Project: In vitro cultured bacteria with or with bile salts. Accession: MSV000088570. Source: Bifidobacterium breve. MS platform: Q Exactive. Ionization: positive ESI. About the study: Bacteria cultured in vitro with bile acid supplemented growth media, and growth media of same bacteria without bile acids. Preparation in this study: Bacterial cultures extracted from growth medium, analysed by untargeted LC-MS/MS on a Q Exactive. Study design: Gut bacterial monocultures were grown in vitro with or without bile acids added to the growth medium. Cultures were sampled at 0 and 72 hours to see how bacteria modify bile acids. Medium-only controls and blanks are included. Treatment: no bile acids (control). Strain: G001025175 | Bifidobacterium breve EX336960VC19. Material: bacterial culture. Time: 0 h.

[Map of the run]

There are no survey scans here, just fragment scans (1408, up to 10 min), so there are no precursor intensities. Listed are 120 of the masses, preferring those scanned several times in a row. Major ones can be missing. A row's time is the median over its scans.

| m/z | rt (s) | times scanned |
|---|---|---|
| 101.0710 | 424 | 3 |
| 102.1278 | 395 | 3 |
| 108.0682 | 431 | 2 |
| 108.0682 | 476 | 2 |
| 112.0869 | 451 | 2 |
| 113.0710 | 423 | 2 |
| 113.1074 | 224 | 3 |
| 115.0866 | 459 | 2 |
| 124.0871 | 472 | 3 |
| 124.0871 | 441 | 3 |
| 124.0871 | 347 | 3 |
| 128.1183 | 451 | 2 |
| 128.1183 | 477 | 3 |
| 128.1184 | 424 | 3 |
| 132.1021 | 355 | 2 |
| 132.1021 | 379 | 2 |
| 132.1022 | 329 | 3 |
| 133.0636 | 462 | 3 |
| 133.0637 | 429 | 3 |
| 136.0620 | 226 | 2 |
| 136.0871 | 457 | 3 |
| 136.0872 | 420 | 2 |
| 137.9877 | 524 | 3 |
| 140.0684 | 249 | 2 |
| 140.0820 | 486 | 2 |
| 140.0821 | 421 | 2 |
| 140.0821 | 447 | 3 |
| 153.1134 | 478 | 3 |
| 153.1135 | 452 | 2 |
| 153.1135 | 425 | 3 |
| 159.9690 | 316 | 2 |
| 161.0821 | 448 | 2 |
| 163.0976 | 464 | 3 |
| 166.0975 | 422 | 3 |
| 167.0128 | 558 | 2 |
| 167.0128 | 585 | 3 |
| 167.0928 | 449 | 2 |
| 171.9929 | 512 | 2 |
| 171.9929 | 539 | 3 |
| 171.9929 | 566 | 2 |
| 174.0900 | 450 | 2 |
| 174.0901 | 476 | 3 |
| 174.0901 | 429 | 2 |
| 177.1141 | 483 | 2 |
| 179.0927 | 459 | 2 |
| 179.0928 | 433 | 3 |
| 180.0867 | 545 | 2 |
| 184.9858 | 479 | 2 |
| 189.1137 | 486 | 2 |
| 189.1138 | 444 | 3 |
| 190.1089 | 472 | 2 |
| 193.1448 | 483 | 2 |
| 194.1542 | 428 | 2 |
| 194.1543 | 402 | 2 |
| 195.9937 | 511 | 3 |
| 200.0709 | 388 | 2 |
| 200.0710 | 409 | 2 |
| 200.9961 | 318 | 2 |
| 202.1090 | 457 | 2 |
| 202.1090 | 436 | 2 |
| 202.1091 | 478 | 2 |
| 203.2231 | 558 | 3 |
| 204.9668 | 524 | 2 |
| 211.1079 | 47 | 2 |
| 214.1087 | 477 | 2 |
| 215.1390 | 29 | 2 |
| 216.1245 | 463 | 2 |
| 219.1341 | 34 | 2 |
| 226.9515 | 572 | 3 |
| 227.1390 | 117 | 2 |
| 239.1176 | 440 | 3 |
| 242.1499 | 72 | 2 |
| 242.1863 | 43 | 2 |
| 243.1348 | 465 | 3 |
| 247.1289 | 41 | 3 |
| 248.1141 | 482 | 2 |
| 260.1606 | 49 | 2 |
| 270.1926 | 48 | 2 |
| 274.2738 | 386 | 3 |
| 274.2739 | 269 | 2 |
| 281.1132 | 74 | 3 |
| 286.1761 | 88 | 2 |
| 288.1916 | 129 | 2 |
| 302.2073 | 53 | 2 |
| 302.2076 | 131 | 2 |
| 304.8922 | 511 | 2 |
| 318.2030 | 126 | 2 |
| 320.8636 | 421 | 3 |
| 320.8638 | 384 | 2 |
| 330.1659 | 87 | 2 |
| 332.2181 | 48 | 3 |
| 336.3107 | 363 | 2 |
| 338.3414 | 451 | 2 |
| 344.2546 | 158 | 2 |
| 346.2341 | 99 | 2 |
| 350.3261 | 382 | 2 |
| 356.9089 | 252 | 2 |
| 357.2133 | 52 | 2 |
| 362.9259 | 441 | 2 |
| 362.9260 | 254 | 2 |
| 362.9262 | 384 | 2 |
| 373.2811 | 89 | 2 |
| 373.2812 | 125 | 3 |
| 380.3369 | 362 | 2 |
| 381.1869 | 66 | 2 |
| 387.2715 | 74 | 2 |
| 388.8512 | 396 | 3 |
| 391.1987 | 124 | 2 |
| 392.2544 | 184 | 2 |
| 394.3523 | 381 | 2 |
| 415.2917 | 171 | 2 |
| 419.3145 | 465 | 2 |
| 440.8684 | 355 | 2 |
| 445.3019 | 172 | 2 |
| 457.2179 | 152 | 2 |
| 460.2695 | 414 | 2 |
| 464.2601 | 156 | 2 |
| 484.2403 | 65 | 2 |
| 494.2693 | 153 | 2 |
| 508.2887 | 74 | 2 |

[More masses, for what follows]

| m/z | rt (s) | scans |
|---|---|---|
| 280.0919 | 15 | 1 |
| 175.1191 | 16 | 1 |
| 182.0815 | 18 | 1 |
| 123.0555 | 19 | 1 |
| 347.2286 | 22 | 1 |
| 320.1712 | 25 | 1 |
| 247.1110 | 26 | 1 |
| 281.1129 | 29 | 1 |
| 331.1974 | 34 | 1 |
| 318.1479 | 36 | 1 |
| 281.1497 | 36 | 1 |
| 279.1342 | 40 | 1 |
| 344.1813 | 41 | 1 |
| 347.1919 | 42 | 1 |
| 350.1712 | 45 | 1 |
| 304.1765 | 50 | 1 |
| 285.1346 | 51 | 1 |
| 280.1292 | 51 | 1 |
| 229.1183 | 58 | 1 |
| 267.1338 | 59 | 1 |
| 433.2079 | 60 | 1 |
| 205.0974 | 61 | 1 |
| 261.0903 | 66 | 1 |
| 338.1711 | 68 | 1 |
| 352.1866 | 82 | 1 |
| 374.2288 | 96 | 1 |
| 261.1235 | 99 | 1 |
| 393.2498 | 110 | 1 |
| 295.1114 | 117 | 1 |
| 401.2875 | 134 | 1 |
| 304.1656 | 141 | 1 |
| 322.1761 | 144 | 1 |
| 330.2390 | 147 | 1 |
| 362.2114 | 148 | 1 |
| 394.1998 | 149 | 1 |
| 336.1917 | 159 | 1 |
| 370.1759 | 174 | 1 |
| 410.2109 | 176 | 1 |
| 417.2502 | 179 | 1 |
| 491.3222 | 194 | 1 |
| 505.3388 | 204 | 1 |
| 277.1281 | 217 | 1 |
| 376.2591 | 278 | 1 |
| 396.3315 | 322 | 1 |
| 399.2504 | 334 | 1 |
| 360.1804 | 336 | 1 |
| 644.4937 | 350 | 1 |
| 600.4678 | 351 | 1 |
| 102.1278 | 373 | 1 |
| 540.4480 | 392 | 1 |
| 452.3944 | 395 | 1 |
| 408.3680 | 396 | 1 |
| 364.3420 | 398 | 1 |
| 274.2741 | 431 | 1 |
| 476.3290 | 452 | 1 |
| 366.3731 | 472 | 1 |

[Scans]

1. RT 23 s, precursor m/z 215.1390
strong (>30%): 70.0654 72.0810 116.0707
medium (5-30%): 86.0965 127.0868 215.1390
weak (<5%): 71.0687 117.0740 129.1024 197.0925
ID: Formula C10H18N2O3, ion [M+H]+. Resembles Valylproline (CC(C)C(N)C(=O)N1CCCC1C(=O)O) but not peak for peak; possibly an isomer. Alternative with the same formula: H-Pro-Val-OH (CC(C)C(NC(=O)C1CCCN1)C(=O)O).
Peak formulas, by exact mass:
- 70.0654 C4H8N+
- 72.0810 C4H10N+
- 86.0965 C5H12N+
- 116.0707 C5H10NO2+ (C5H9NO lost)
- 127.0868 C6H11N2O+ (C4H8O2 lost)
- 129.1024 C6H13N2O+ (C4H6O2 lost)
- 215.1390 precursor

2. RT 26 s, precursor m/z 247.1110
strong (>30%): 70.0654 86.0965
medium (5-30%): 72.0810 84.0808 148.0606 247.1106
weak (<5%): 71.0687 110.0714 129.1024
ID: [M+H]+ of C10H18N2O3S; probably Prolyl-Methionine, CSCCC(NC(=O)C1CCCN1)C(=O)O or a near isomer.
Peak formulas, by exact mass:
- 70.0654 C4H8N+
- 72.0810 C4H10N+
- 84.0808 C5H10N+
- 86.0965 C5H12N+
- 129.1024 C6H13N2O+
- 247.1106 precursor

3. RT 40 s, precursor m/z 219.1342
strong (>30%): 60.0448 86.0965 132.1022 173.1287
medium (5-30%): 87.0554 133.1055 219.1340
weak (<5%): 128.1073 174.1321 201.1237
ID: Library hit: Serylleucine; C9H18N2O4; [M+H]+; CC(C)CC(NC(=O)C(N)CO)C(=O)O. Ambiguous: Ser-Ile (CCC(C)C(NC(=O)C(N)CO)C(=O)O) fits too.
Peak formulas, by exact mass:
- 60.0448 C2H6NO+
- 86.0965 C5H12N+
- 87.0554 C3H7N2O+
- 128.1073 C7H14NO+ (C2H5NO3 lost)
- 132.1022 C6H14NO2+ (C3H5NO2 lost)
- 173.1287 C8H17N2O2+ (CH2O2 lost)
- 201.1237 C9H17N2O3+ (H2O lost)
- 219.1340 precursor

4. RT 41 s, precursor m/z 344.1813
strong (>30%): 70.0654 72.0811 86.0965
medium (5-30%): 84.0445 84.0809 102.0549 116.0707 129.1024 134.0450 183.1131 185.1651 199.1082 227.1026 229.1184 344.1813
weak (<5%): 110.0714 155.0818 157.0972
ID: [M+H]+ of C15H25N3O6; probably Pro-Glu-Val, CC(C)C(NC(=O)C(CCC(=O)O)NC(=O)C1CCCN1)C(=O)O or a near isomer.
Peak formulas, by exact mass:
- 70.0654 C4H8N+
- 72.0811 C4H10N+
- 84.0445 C4H6NO+
- 84.0809 C5H10N+
- 86.0965 C5H12N+
- 102.0549 C4H8NO2+
- 110.0714 C5H8N3+
- 116.0707 C5H10NO2+
- 129.1024 C6H13N2O+
- 134.0450 C4H8NO4+
- 155.0818 C7H11N2O2+
- 157.0972 C7H13N2O2+
- 183.1131 C9H15N2O2+
- 185.1651 C10H21N2O+
- 199.1082 C9H15N2O3+
- 227.1026 C10H15N2O4+
- 229.1184 C10H17N2O4+
- 344.1813 precursor

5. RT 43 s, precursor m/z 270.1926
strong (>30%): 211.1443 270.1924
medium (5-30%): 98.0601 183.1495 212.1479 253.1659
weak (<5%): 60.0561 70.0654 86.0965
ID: [M+H]+ of C12H23N5O2; a weak lead is cyclo(L-Leu-Arg), CC(C)CC1NC(=O)C(CCCNC(=N)N)NC1=O or something close to it. Likely class: Carboxylic acids and derivatives.
Peak formulas, by exact mass:
- 70.0654 C4H8N+
- 86.0965 C5H12N+
- 98.0601 C5H8NO+
- 183.1495 C10H19N2O+ (C2H5N3O lost)
- 211.1443 C11H19N2O2+ (CH5N3 lost)
- 253.1659 C12H21N4O2+ (NH3 lost)
- 270.1924 precursor
Possible structures for C12H23N5O2 [M+H]+ (probability):
- cyclo(L-Leu-Arg), CC(C)CC1NC(=O)C(CCCNC(=N)N)NC1=O 36%
- CCC(C)C1NC(=O)C(CCCNC(=N)N)NC1=O (in silico) 8%
- not listed 56%

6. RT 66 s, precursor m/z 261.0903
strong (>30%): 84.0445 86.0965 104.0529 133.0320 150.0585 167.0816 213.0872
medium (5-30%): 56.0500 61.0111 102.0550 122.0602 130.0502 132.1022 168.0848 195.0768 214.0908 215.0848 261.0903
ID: Neutral formula C10H16N2O4S ([M+H]+); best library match PyroGlu-Met, SMILES CSCCC(NC(=O)C1CCC(=O)N1)C(=O)O.
Peak formulas, by exact mass:
- 84.0445 C4H6NO+ (piece *C1CCC(=O)N1)
- 86.0965 C5H12N+
- 102.0550 C4H8NO2+
- 104.0529 C4H10NS+
- 122.0602 C7H8NO+
- 130.0502 C5H8NO3+
- 132.1022 C6H14NO2+
- 133.0320 C5H9O2S+ (piece *C(CCSC)C(=O)O)
- 150.0585 C5H12NO2S+ (piece *NC(CCSC)C(=O)O)
- 167.0816 C8H11N2O2+ (C2H6O2S lost)
- 195.0768 C9H11N2O3+
- 213.0872 C9H13N2O4+ (CH4S lost)
- 215.0848 C9H15N2O2S+ (CH2O2 lost)
- 261.0903 precursor

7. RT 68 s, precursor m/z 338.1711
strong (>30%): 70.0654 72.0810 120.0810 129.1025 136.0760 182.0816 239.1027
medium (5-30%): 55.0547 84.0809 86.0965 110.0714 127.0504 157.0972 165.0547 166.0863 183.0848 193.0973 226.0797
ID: [M+H]+ of C16H23N3O5; a weak lead is Val-Gly-Tyr, CC(C)C(N)C(=O)NCC(=O)NC(Cc1ccc(O)cc1)C(=O)O or something close to it.
Peak formulas, by exact mass:
- 55.0547 C4H7+
- 70.0654 C4H8N+
- 72.0810 C4H10N+
- 84.0809 C5H10N+
- 86.0965 C5H12N+
- 110.0714 C5H8N3+
- 120.0810 C8H10N+
- 127.0504 C5H7N2O2+
- 129.1025 C6H13N2O+
- 136.0760 C8H10NO+
- 157.0972 C7H13N2O2+
- 165.0547 C9H9O3+
- 166.0863 C9H12NO2+
- 182.0816 C9H12NO3+
- 193.0973 C10H13N2O2+
- 239.1027 C11H15N2O4+ (C5H9NO lost)
Possible structures for C16H23N3O5 [M+H]+ (probability):
- Val-Gly-Tyr, CC(C)C(N)C(=O)NCC(=O)NC(Cc1ccc(O)cc1)C(=O)O 34%
- Gly-Val-Tyr, CC(C)C(NC(=O)CN)C(=O)NC(Cc1ccc(O)cc1)C(=O)O 8%
- not listed 58%

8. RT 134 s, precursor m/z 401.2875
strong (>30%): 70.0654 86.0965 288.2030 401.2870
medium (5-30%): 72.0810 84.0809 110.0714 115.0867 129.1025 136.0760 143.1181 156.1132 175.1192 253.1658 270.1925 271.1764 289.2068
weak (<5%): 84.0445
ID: [M+H]+ of C18H36N6O4; a weak lead is Ile-Arg-Leu, CCC(C)C(N)C(=O)NC(CCCN=C(N)N)C(=O)NC(CC(C)C)C(=O)O or something close to it.
Peak formulas, by exact mass:
- 70.0654 C4H8N+
- 72.0810 C4H10N+
- 84.0445 C4H6NO+
- 84.0809 C5H10N+
- 86.0965 C5H12N+
- 110.0714 C5H8N3+
- 115.0867 C5H11N2O+
- 129.1025 C6H13N2O+
- 136.0760 C8H10NO+
- 143.1181 C7H15N2O+
- 156.1132 C7H14N3O+
- 175.1192 C6H15N4O2+
- 253.1658 C12H21N4O2+
- 270.1925 C12H24N5O2+
- 271.1764 C12H23N4O3+
- 288.2030 C12H26N5O3+
- 401.2870 precursor

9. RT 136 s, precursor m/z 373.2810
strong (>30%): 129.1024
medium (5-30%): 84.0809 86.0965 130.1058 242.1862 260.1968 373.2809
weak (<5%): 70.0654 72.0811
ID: [M+H]+ of C18H36N4O4; a weak lead is Lys-Ile-Leu, CCC(C)C(NC(=O)C(N)CCCCN)C(=O)NC(CC(C)C)C(=O)O or something close to it.
Peak formulas, by exact mass:
- 70.0654 C4H8N+
- 72.0811 C4H10N+
- 84.0809 C5H10N+
- 86.0965 C5H12N+
- 129.1024 C6H13N2O+
- 242.1862 C12H24N3O2+
- 260.1968 C12H26N3O3+
- 373.2809 precursor

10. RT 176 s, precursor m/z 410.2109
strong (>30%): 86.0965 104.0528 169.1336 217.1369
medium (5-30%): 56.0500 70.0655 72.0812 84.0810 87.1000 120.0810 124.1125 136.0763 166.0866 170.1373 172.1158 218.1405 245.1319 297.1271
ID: [M+H]+ of C20H31N3O4S; a weak lead is Ile-Met-Phe, CCC(C)C(N)C(=O)NC(CCSC)C(=O)NC(Cc1ccccc1)C(=O)O or something close to it.
Peak formulas, by exact mass:
- 56.0500 C3H6N+
- 70.0655 C4H8N+
- 72.0812 C4H10N+
- 84.0810 C5H10N+
- 86.0965 C5H12N+
- 104.0528 C4H10NS+
- 120.0810 C8H10N+
- 124.1125 C8H14N+
- 136.0763 C8H10NO+
- 166.0866 C9H12NO2+
- 169.1336 C9H17N2O+
- 172.1158 C9H18NS+
- 217.1369 C10H21N2OS+
- 297.1271 C14H21N2O3S+
Possible structures for C20H31N3O4S [M+H]+ (probability):
- Ile-Met-Phe, CCC(C)C(N)C(=O)NC(CCSC)C(=O)NC(Cc1ccccc1)C(=O)O 13%
- Leu-Met-Phe, CSCCC(NC(=O)C(N)CC(C)C)C(=O)NC(Cc1ccccc1)C(=O)O 7%
- not listed 80%

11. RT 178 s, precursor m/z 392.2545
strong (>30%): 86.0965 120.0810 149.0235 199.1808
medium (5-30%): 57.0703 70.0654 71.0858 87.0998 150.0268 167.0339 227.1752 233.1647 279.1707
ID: [M+H]+ of C21H33N3O4; a weak lead is Leu-Leu-Phe, CC(C)CC(N)C(=O)NC(CC(C)C)C(=O)NC(Cc1ccccc1)C(=O)O or something close to it.
Peak formulas, by exact mass:
- 57.0703 C4H9+
- 70.0654 C4H8N+
- 71.0858 C5H11+
- 86.0965 C5H12N+
- 120.0810 C8H10N+
- 149.0235 C8H5O3+
- 167.0339 C8H7O4+
- 199.1808 C11H23N2O+
- 227.1752 C12H23N2O2+
- 233.1647 C14H21N2O+
- 279.1707 C15H23N2O3+
Possible structures for C21H33N3O4 [M+H]+ (probability):
- Leu-Leu-Phe, CC(C)CC(N)C(=O)NC(CC(C)C)C(=O)NC(Cc1ccccc1)C(=O)O 23%
- Leu-Ile-Phe, CCC(C)C(NC(=O)C(N)CC(C)C)C(=O)NC(Cc1ccccc1)C(=O)O 10%
- Ile-Leu-Phe, CCC(C)C(N)C(=O)NC(CC(C)C)C(=O)NC(Cc1ccccc1)C(=O)O 6%
- Ile-Ile-Phe, CCC(C)C(N)C(=O)NC(C(=O)NC(Cc1ccccc1)C(=O)O)C(C)CC 6%
- not listed 55%

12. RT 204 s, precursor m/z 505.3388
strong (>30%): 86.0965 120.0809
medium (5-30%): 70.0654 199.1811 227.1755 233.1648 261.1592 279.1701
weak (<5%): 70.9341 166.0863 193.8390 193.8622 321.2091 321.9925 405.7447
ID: [M+H]+ of C27H44N4O5; a weak lead is CC(C)CC(N)C(=O)NC(CC(C)C)C(=O)NC(CC(C)C)C(=O)NC(Cc1ccccc1)C(=O)O or something close to it.
Peak formulas, by exact mass:
- 70.0654 C4H8N+
- 86.0965 C5H12N+
- 120.0809 C8H10N+
- 166.0863 C9H12NO2+
- 199.1811 C11H23N2O+
- 227.1755 C12H23N2O2+
- 233.1648 C14H21N2O+
- 261.1592 C15H21N2O2+
- 279.1701 C15H23N2O3+
Possible structures for C27H44N4O5 [M+H]+ (probability):
- CC(C)CC(N)C(=O)NC(CC(C)C)C(=O)NC(CC(C)C)C(=O)NC(Cc1ccccc1)C(=O)O 15%
- CCC(C)C(N)C(=O)NC(C(=O)NC(C(=O)NC(Cc1ccccc1)C(=O)O)C(C)CC)C(C)CC 6%
- not listed 79%

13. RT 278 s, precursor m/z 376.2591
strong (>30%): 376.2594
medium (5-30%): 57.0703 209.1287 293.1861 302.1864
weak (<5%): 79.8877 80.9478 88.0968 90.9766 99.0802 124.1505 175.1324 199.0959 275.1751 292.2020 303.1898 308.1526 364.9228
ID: Likely CC(C)(C)C(=O)Nc1cc(NC(=O)C(C)(C)C)cc(NC(=O)C(C)(C)C)c1 (C21H33N3O3, [M+H]+).
Peak formulas, by exact mass:
- 57.0703 C4H9+ (piece *C(C)(C)C)
- 99.0802 C6H11O+
- 175.1324 C9H19O3+
- 199.0959 C8H13N3O3+•
- 209.1287 C11H17N2O2+
- 275.1751 C16H23N2O2+ (piece *c1cc(NC(=O)C(C)(C)C)cc(NC(=O)C(C)(C)C)c1)
- 292.2020 C16H26N3O2+ (piece *Nc1cc(NC(=O)C(C)(C)C)cc(NC(=O)C(C)(C)C)c1)
- 293.1861 C16H25N2O3+ (C5H9N lost)
- 302.1864 C17H24N3O2+ (C4H10O lost)
- 376.2594 precursor
Possible structures for C21H33N3O3 [M+H]+ (probability):
- CC(C)(C)C(=O)Nc1cc(NC(=O)C(C)(C)C)cc(NC(=O)C(C)(C)C)c1 72%
- not listed 28%

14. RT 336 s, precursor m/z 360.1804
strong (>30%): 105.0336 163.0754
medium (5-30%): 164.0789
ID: [M+NH4]+ of C20H22O5; best candidate, uncertain: Di(propylene glycol) dibenzoate, CC(COCC(C)OC(=O)c1ccccc1)OC(=O)c1ccccc1.
Peak formulas, by exact mass:
- 105.0336 C7H5O+
- 163.0754 C10H11O2+
Possible structures for C20H22O5 [M+NH4]+ (probability):
- Di(propylene glycol) dibenzoate, CC(COCC(C)OC(=O)c1ccccc1)OC(=O)c1ccccc1 63%
- 2-(2-benzoyloxypropoxy)propyl benzoate, CC(COC(=O)c1ccccc1)OCC(C)OC(=O)c1ccccc1 14%
- 2-(1-benzoyloxypropan-2-yloxy)propyl benzoate, CC(COC(=O)c1ccccc1)OC(C)COC(=O)c1ccccc1 6%
- 3-(3-benzoyloxypropoxy)propyl benzoate, O=C(OCCCOCCCOC(=O)c1ccccc1)c1ccccc1 4%
- not listed 13%

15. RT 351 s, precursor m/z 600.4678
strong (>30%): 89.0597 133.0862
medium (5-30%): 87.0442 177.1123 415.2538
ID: [M+NH4]+ of C30H62O10; probably Polidocanol, CCCCCCCCCCCCOCCOCCOCCOCCOCCOCCOCCOCCOCCO or a near isomer.
Peak formulas, by exact mass:
- 87.0442 C4H7O2+
- 89.0597 C4H9O2+
- 133.0862 C6H13O3+
- 177.1123 C8H17O4+
- 415.2538 C18H39O10+

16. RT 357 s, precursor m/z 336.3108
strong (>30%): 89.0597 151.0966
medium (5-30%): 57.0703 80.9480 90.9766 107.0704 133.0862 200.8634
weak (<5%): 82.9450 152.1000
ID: [M+NH4]+ of C18H38O4; probably Triethylene Glycol Monododecyl Ether, CCCCCCCCCCCCOCCOCCOCCO or a near isomer.
Peak formulas, by exact mass:
- 57.0703 C4H9+
- 107.0704 C4H11O3+
- 151.0966 C6H15O4+

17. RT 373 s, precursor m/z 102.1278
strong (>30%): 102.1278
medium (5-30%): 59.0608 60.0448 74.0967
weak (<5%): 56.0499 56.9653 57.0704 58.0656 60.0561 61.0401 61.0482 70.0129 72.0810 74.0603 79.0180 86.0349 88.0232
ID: Likely Triethylamine, CCN(CC)CC (C6H15N, [M+H]+).

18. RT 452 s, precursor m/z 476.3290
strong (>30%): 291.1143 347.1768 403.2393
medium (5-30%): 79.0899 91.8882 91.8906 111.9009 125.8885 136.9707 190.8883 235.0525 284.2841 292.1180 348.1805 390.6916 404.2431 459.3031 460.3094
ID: [M+NH4]+ of C28H43O3P; best candidate, uncertain: bis(2,4-ditert-butylphenyl) hydrogen phosphite, CC(C)(C)c1ccc(OP(O)Oc2ccc(C(C)(C)C)cc2C(C)(C)C)c(C(C)(C)C)c1. Likely class: Benzene and substituted derivatives.
Peak formulas, by exact mass:
- 235.0525 C12H12O3P+
- 291.1143 C16H20O3P+
- 347.1768 C20H28O3P+
- 403.2393 C24H36O3P+ (C4H11N lost)
- 459.3031 C28H44O3P+ (NH3 lost)
Possible structures for C28H43O3P [M+NH4]+ (probability):
- bis(2,4-ditert-butylphenyl) hydrogen phosphite, CC(C)(C)c1ccc(OP(O)Oc2ccc(C(C)(C)C)cc2C(C)(C)C)c(C(C)(C)C)c1 57%
- not listed 43%

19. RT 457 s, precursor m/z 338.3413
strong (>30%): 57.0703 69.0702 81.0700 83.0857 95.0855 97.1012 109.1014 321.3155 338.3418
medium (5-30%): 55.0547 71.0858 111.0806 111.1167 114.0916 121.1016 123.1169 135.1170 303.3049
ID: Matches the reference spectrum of FA 22:1 amide: C22H43NO, ion [M+H]+. Double-bond position and branching are not determined.
Peak formulas, by exact mass:
- 55.0547 C4H7+
- 57.0703 C4H9+
- 69.0702 C5H9+
- 71.0858 C5H11+
- 81.0700 C6H9+
- 83.0857 C6H11+
- 95.0855 C7H11+
- 97.1012 C7H13+
- 109.1014 C8H13+
- 111.0806 C7H11O+
- 111.1167 C8H15+
- 114.0916 C6H12NO+
- 121.1016 C9H13+
- 123.1169 C9H15+
- 135.1170 C10H15+
- 303.3049 C22H39+ (H2O + NH3 lost)
- 321.3155 C22H41O+ (NH3 lost)
- 338.3418 precursor

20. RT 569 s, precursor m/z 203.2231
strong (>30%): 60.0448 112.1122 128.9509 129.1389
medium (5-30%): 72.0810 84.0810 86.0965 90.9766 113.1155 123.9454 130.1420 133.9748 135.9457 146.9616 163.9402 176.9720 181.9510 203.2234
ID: Likely Spermine, NCCCNCCCCNCCCN (C10H26N4, [M+H]+). Some main peaks are unassigned, so the spectrum may be mixed.

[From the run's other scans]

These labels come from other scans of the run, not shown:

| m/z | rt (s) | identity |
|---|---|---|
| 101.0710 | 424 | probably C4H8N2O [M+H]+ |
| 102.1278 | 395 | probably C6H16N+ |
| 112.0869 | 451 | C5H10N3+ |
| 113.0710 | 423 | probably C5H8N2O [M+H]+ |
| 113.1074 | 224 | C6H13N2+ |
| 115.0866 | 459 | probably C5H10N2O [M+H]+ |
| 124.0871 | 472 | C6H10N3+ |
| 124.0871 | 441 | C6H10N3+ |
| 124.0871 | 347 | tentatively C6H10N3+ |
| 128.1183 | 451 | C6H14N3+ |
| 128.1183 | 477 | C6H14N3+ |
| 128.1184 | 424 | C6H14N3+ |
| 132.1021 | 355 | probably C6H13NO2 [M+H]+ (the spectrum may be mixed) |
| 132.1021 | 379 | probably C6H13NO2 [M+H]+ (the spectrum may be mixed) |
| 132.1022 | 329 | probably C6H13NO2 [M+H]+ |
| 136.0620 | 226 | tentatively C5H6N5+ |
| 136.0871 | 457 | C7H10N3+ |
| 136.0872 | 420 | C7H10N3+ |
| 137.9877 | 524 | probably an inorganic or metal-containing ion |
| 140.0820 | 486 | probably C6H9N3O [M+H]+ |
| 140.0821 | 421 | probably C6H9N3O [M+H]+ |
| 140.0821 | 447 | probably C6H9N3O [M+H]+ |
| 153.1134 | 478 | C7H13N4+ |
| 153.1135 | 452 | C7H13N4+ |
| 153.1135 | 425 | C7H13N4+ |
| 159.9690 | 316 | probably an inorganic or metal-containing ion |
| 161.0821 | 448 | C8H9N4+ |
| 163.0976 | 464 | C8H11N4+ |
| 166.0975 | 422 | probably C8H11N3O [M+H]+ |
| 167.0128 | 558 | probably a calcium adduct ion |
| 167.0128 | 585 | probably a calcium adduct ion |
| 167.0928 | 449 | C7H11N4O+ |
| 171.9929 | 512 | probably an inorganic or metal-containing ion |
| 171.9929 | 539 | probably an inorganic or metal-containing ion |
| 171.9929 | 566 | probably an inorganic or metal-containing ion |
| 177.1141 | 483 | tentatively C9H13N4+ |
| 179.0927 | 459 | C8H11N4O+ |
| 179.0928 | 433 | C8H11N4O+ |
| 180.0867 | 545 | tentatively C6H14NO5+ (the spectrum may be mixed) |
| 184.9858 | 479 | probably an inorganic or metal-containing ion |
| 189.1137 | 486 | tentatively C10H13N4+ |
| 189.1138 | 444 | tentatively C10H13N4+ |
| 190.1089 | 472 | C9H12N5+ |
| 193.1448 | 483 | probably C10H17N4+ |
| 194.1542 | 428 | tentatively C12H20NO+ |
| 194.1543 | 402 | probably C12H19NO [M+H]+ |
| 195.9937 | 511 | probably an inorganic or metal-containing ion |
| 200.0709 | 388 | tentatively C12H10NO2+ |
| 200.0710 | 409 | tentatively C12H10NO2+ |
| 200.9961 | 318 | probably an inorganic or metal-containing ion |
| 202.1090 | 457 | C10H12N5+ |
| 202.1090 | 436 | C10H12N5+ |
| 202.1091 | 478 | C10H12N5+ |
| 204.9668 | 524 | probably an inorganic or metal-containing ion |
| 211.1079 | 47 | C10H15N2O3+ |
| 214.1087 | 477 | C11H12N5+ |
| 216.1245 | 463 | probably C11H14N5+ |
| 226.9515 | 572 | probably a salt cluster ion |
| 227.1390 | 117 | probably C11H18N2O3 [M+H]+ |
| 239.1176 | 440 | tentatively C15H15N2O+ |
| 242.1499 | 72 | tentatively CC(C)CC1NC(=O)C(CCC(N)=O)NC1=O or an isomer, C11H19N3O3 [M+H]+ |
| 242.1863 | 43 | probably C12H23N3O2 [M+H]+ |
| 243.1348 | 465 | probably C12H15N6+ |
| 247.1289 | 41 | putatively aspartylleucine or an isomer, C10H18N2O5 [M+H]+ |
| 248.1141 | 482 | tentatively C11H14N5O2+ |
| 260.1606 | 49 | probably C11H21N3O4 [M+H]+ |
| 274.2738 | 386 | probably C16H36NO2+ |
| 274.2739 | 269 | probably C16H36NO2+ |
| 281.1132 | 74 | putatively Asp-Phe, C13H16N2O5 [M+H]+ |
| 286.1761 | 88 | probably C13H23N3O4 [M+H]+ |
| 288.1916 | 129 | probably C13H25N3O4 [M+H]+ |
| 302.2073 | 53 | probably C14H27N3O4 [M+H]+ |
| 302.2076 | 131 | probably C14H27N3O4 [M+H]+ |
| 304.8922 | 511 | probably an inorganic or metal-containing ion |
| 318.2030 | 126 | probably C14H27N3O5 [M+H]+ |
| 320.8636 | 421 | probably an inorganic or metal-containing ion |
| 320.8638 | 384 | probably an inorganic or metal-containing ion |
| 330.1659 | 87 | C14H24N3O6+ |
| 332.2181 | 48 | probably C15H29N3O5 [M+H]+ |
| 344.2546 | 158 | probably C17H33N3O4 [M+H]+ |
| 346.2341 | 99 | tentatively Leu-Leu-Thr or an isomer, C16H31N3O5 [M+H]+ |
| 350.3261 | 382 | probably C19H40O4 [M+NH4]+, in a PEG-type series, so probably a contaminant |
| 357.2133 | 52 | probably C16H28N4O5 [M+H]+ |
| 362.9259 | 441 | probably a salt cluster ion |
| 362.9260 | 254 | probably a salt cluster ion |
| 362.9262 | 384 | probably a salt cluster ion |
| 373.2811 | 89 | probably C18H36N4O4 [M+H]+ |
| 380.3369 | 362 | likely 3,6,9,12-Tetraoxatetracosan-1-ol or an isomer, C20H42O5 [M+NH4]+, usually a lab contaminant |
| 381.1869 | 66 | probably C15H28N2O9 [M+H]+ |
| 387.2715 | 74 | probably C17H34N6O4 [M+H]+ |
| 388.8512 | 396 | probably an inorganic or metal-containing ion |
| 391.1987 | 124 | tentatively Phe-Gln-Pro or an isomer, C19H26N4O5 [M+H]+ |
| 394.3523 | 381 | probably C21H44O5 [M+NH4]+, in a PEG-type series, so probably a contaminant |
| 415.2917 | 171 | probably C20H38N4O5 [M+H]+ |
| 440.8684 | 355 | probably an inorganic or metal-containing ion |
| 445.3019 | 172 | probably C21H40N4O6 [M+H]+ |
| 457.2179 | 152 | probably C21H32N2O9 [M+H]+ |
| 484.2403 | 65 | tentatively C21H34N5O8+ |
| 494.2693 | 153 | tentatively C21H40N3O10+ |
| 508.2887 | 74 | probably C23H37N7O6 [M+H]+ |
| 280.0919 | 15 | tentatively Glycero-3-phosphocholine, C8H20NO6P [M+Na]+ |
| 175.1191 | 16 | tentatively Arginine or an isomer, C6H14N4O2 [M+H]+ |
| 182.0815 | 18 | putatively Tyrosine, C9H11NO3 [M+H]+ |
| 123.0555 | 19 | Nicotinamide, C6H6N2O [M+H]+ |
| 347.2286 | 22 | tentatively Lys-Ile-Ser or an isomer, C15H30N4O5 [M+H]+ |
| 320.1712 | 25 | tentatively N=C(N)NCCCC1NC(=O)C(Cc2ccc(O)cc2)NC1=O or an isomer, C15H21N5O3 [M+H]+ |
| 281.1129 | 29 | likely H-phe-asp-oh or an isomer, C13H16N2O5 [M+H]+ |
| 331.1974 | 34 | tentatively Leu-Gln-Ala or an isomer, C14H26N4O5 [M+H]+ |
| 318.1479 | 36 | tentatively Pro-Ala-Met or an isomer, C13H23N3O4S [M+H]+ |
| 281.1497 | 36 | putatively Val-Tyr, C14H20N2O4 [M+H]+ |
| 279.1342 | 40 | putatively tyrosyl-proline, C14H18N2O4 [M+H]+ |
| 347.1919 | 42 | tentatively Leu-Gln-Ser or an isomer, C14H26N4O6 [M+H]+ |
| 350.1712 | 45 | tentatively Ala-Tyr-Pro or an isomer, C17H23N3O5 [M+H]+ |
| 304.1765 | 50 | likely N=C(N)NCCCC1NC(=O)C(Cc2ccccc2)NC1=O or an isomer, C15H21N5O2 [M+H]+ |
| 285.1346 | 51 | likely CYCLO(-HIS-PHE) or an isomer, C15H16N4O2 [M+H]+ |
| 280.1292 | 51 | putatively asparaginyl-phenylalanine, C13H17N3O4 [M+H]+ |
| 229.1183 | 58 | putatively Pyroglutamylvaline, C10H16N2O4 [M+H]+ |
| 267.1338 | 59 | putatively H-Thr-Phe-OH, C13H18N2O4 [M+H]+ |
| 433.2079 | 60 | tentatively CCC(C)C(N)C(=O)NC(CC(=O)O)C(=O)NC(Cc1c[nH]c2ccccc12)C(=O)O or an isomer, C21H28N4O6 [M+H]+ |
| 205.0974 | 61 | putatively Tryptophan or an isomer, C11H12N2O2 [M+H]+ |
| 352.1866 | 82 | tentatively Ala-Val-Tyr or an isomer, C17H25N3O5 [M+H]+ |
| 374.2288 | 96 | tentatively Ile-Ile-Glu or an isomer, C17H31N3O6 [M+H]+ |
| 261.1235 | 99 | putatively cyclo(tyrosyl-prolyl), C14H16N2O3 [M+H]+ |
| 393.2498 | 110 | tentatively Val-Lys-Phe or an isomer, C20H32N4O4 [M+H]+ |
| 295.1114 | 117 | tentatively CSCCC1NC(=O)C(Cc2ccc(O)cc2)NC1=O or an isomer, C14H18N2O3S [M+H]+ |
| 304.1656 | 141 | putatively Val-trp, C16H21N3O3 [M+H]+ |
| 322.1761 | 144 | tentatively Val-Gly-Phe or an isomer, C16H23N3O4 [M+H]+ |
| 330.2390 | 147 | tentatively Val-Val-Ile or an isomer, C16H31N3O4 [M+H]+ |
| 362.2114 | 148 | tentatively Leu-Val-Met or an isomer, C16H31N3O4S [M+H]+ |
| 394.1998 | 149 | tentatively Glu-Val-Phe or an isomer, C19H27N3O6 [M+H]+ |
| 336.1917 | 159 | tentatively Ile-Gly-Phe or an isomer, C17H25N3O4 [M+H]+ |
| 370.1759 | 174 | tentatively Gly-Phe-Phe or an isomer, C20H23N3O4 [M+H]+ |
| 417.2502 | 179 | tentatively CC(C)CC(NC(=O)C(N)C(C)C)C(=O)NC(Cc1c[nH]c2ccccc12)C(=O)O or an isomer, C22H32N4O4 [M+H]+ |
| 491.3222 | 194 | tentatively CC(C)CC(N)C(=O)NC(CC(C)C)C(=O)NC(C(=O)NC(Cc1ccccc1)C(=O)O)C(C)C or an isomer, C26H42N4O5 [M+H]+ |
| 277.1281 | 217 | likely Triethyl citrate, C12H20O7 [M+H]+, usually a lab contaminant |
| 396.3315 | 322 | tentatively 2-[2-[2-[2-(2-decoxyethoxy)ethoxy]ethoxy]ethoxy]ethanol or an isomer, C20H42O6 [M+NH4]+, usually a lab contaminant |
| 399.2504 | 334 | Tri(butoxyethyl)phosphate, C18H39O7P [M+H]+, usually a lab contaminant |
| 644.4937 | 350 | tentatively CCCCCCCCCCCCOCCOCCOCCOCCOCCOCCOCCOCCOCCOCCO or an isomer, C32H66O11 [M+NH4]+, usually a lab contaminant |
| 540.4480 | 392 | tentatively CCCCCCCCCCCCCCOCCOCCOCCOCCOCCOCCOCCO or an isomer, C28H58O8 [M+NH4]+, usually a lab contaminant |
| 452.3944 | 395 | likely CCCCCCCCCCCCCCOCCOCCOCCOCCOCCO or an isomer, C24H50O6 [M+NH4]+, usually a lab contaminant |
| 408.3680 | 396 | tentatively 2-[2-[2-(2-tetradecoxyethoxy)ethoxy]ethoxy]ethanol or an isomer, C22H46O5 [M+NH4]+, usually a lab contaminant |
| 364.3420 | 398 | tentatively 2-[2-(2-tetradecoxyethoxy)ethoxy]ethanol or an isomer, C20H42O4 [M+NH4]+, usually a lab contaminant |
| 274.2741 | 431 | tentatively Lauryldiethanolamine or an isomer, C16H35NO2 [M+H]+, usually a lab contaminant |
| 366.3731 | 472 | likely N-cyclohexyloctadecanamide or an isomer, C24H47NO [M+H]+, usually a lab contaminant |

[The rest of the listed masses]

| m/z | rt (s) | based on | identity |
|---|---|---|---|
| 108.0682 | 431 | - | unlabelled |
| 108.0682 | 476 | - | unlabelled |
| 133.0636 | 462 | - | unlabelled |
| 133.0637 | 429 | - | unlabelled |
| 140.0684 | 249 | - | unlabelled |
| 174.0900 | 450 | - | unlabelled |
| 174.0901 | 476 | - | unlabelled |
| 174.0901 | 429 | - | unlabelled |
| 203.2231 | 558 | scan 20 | likely Spermine, C10H26N4 [M+H]+ (the spectrum may be mixed) |
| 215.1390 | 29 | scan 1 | tentatively Valylproline or an isomer, C10H18N2O3 [M+H]+ |
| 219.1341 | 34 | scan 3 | putatively Serylleucine or an isomer, C9H18N2O4 [M+H]+ |
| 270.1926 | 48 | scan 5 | tentatively cyclo(L-Leu-Arg) or an isomer, C12H23N5O2 [M+H]+ |
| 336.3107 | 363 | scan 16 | likely Triethylene Glycol Monododecyl Ether or an isomer, C18H38O4 [M+NH4]+, usually a lab contaminant |
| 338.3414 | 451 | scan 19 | putatively FA 22:1 amide, C22H43NO [M+H]+, usually a lab contaminant |
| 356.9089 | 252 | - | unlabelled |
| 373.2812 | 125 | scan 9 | tentatively Lys-Ile-Leu or an isomer, C18H36N4O4 [M+H]+ |
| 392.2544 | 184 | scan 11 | tentatively Leu-Leu-Phe or an isomer, C21H33N3O4 [M+H]+ |
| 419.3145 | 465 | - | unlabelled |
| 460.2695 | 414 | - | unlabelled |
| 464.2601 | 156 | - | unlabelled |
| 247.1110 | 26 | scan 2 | likely Prolyl-Methionine or an isomer, C10H18N2O3S [M+H]+ |
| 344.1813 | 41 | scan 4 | likely Pro-Glu-Val or an isomer, C15H25N3O6 [M+H]+ |
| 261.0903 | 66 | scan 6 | putatively PyroGlu-Met, C10H16N2O4S [M+H]+ |
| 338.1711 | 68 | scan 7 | tentatively Val-Gly-Tyr or an isomer, C16H23N3O5 [M+H]+ |
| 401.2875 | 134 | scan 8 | tentatively Ile-Arg-Leu or an isomer, C18H36N6O4 [M+H]+ |
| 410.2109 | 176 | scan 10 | tentatively Ile-Met-Phe or an isomer, C20H31N3O4S [M+H]+ |
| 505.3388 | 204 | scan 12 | tentatively CC(C)CC(N)C(=O)NC(CC(C)C)C(=O)NC(CC(C)C)C(=O)NC(Cc1ccccc1)C(=O)O or an isomer, C27H44N4O5 [M+H]+ |
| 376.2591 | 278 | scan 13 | likely CC(C)(C)C(=O)Nc1cc(NC(=O)C(C)(C)C)cc(NC(=O)C(C)(C)C)c1, C21H33N3O3 [M+H]+, usually a lab contaminant |
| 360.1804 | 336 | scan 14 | tentatively Di(propylene glycol) dibenzoate, C20H22O5 [M+NH4]+, usually a lab contaminant |
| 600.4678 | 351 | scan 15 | likely Polidocanol or an isomer, C30H62O10 [M+NH4]+, usually a lab contaminant |
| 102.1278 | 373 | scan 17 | likely Triethylamine, C6H15N [M+H]+, usually a lab contaminant |
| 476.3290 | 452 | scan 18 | tentatively bis(2,4-ditert-butylphenyl) hydrogen phosphite, C28H43O3P [M+NH4]+, usually a lab contaminant |

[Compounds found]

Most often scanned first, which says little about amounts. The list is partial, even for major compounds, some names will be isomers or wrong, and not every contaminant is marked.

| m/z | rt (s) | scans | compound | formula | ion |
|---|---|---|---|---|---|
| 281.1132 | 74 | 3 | putatively Asp-Phe | C13H16N2O5 | [M+H]+ |
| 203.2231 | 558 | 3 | likely Spermine (the spectrum may be mixed) | C10H26N4 | [M+H]+ |
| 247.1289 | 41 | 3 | putatively aspartylleucine or an isomer | C10H18N2O5 | [M+H]+ |
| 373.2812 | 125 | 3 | tentatively Lys-Ile-Leu or an isomer | C18H36N4O4 | [M+H]+ |
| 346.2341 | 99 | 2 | tentatively Leu-Leu-Thr or an isomer | C16H31N3O5 | [M+H]+ |
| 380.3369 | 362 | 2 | likely 3,6,9,12-Tetraoxatetracosan-1-ol or an isomer, usually a lab contaminant | C20H42O5 | [M+NH4]+ |
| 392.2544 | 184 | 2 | tentatively Leu-Leu-Phe or an isomer | C21H33N3O4 | [M+H]+ |
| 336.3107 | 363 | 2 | likely Triethylene Glycol Monododecyl Ether or an isomer, usually a lab contaminant | C18H38O4 | [M+NH4]+ |
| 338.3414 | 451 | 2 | putatively FA 22:1 amide, usually a lab contaminant | C22H43NO | [M+H]+ |
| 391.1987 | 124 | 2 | tentatively Phe-Gln-Pro or an isomer | C19H26N4O5 | [M+H]+ |
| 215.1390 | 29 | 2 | tentatively Valylproline or an isomer | C10H18N2O3 | [M+H]+ |
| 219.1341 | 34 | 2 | putatively Serylleucine or an isomer | C9H18N2O4 | [M+H]+ |
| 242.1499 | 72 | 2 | tentatively CC(C)CC1NC(=O)C(CCC(N)=O)NC1=O or an isomer | C11H19N3O3 | [M+H]+ |
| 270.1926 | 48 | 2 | tentatively cyclo(L-Leu-Arg) or an isomer | C12H23N5O2 | [M+H]+ |
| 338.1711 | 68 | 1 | tentatively Val-Gly-Tyr or an isomer | C16H23N3O5 | [M+H]+ |
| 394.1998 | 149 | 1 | tentatively Glu-Val-Phe or an isomer | C19H27N3O6 | [M+H]+ |
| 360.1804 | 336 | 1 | tentatively Di(propylene glycol) dibenzoate, usually a lab contaminant | C20H22O5 | [M+NH4]+ |
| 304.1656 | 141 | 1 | putatively Val-trp | C16H21N3O3 | [M+H]+ |
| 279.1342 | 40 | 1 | putatively tyrosyl-proline | C14H18N2O4 | [M+H]+ |
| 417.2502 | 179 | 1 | tentatively CC(C)CC(NC(=O)C(N)C(C)C)C(=O)NC(Cc1c[nH]c2ccccc12)C(=O)O or an isomer | C22H32N4O4 | [M+H]+ |
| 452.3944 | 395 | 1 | likely CCCCCCCCCCCCCCOCCOCCOCCOCCOCCO or an isomer, usually a lab contaminant | C24H50O6 | [M+NH4]+ |
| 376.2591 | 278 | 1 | likely CC(C)(C)C(=O)Nc1cc(NC(=O)C(C)(C)C)cc(NC(=O)C(C)(C)C)c1, usually a lab contaminant | C21H33N3O3 | [M+H]+ |
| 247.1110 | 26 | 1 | likely Prolyl-Methionine or an isomer | C10H18N2O3S | [M+H]+ |
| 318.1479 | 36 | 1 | tentatively Pro-Ala-Met or an isomer | C13H23N3O4S | [M+H]+ |
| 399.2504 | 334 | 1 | Tri(butoxyethyl)phosphate, usually a lab contaminant | C18H39O7P | [M+H]+ |
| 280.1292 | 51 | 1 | putatively asparaginyl-phenylalanine | C13H17N3O4 | [M+H]+ |
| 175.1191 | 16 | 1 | tentatively Arginine or an isomer | C6H14N4O2 | [M+H]+ |
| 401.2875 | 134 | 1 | tentatively Ile-Arg-Leu or an isomer | C18H36N6O4 | [M+H]+ |
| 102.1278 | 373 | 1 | likely Triethylamine, usually a lab contaminant | C6H15N | [M+H]+ |
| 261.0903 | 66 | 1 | putatively PyroGlu-Met | C10H16N2O4S | [M+H]+ |
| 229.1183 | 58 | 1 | putatively Pyroglutamylvaline | C10H16N2O4 | [M+H]+ |
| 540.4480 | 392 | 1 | tentatively CCCCCCCCCCCCCCOCCOCCOCCOCCOCCOCCOCCO or an isomer, usually a lab contaminant | C28H58O8 | [M+NH4]+ |
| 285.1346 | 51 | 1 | likely CYCLO(-HIS-PHE) or an isomer | C15H16N4O2 | [M+H]+ |
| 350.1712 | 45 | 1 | tentatively Ala-Tyr-Pro or an isomer | C17H23N3O5 | [M+H]+ |
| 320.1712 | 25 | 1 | tentatively N=C(N)NCCCC1NC(=O)C(Cc2ccc(O)cc2)NC1=O or an isomer | C15H21N5O3 | [M+H]+ |
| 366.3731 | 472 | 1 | likely N-cyclohexyloctadecanamide or an isomer, usually a lab contaminant | C24H47NO | [M+H]+ |
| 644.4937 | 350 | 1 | tentatively CCCCCCCCCCCCOCCOCCOCCOCCOCCOCCOCCOCCOCCOCCO or an isomer, usually a lab contaminant | C32H66O11 | [M+NH4]+ |
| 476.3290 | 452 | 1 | tentatively bis(2,4-ditert-butylphenyl) hydrogen phosphite, usually a lab contaminant | C28H43O3P | [M+NH4]+ |
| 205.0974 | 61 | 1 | putatively Tryptophan or an isomer | C11H12N2O2 | [M+H]+ |
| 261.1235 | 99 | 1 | putatively cyclo(tyrosyl-prolyl) | C14H16N2O3 | [M+H]+ |
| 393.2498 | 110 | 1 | tentatively Val-Lys-Phe or an isomer | C20H32N4O4 | [M+H]+ |
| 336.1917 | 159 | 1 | tentatively Ile-Gly-Phe or an isomer | C17H25N3O4 | [M+H]+ |
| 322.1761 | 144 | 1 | tentatively Val-Gly-Phe or an isomer | C16H23N3O4 | [M+H]+ |
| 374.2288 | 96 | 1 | tentatively Ile-Ile-Glu or an isomer | C17H31N3O6 | [M+H]+ |
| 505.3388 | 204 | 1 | tentatively CC(C)CC(N)C(=O)NC(CC(C)C)C(=O)NC(CC(C)C)C(=O)NC(Cc1ccccc1)C(=O)O or an isomer | C27H44N4O5 | [M+H]+ |
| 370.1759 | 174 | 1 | tentatively Gly-Phe-Phe or an isomer | C20H23N3O4 | [M+H]+ |
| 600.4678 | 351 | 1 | likely Polidocanol or an isomer, usually a lab contaminant | C30H62O10 | [M+NH4]+ |
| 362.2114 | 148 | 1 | tentatively Leu-Val-Met or an isomer | C16H31N3O4S | [M+H]+ |
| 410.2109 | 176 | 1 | tentatively Ile-Met-Phe or an isomer | C20H31N3O4S | [M+H]+ |
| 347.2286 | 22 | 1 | tentatively Lys-Ile-Ser or an isomer | C15H30N4O5 | [M+H]+ |
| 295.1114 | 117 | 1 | tentatively CSCCC1NC(=O)C(Cc2ccc(O)cc2)NC1=O or an isomer | C14H18N2O3S | [M+H]+ |
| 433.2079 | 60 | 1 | tentatively CCC(C)C(N)C(=O)NC(CC(=O)O)C(=O)NC(Cc1c[nH]c2ccccc12)C(=O)O or an isomer | C21H28N4O6 | [M+H]+ |
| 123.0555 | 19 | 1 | Nicotinamide | C6H6N2O | [M+H]+ |
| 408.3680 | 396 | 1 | tentatively 2-[2-[2-(2-tetradecoxyethoxy)ethoxy]ethoxy]ethanol or an isomer, usually a lab contaminant | C22H46O5 | [M+NH4]+ |
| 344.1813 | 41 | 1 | likely Pro-Glu-Val or an isomer | C15H25N3O6 | [M+H]+ |
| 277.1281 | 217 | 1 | likely Triethyl citrate, usually a lab contaminant | C12H20O7 | [M+H]+ |
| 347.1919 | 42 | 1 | tentatively Leu-Gln-Ser or an isomer | C14H26N4O6 | [M+H]+ |
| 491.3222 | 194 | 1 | tentatively CC(C)CC(N)C(=O)NC(CC(C)C)C(=O)NC(C(=O)NC(Cc1ccccc1)C(=O)O)C(C)C or an isomer | C26H42N4O5 | [M+H]+ |
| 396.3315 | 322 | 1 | tentatively 2-[2-[2-[2-(2-decoxyethoxy)ethoxy]ethoxy]ethoxy]ethanol or an isomer, usually a lab contaminant | C20H42O6 | [M+NH4]+ |
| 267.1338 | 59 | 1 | putatively H-Thr-Phe-OH | C13H18N2O4 | [M+H]+ |
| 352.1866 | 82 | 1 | tentatively Ala-Val-Tyr or an isomer | C17H25N3O5 | [M+H]+ |
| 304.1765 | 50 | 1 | likely N=C(N)NCCCC1NC(=O)C(Cc2ccccc2)NC1=O or an isomer | C15H21N5O2 | [M+H]+ |
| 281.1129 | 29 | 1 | likely H-phe-asp-oh or an isomer | C13H16N2O5 | [M+H]+ |
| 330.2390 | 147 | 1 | tentatively Val-Val-Ile or an isomer | C16H31N3O4 | [M+H]+ |
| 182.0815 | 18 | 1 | putatively Tyrosine | C9H11NO3 | [M+H]+ |
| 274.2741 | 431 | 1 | tentatively Lauryldiethanolamine or an isomer, usually a lab contaminant | C16H35NO2 | [M+H]+ |
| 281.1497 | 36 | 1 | putatively Val-Tyr | C14H20N2O4 | [M+H]+ |
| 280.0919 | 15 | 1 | tentatively Glycero-3-phosphocholine | C8H20NO6P | [M+Na]+ |
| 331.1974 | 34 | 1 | tentatively Leu-Gln-Ala or an isomer | C14H26N4O5 | [M+H]+ |
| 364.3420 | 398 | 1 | tentatively 2-[2-(2-tetradecoxyethoxy)ethoxy]ethanol or an isomer, usually a lab contaminant | C20H42O4 | [M+NH4]+ |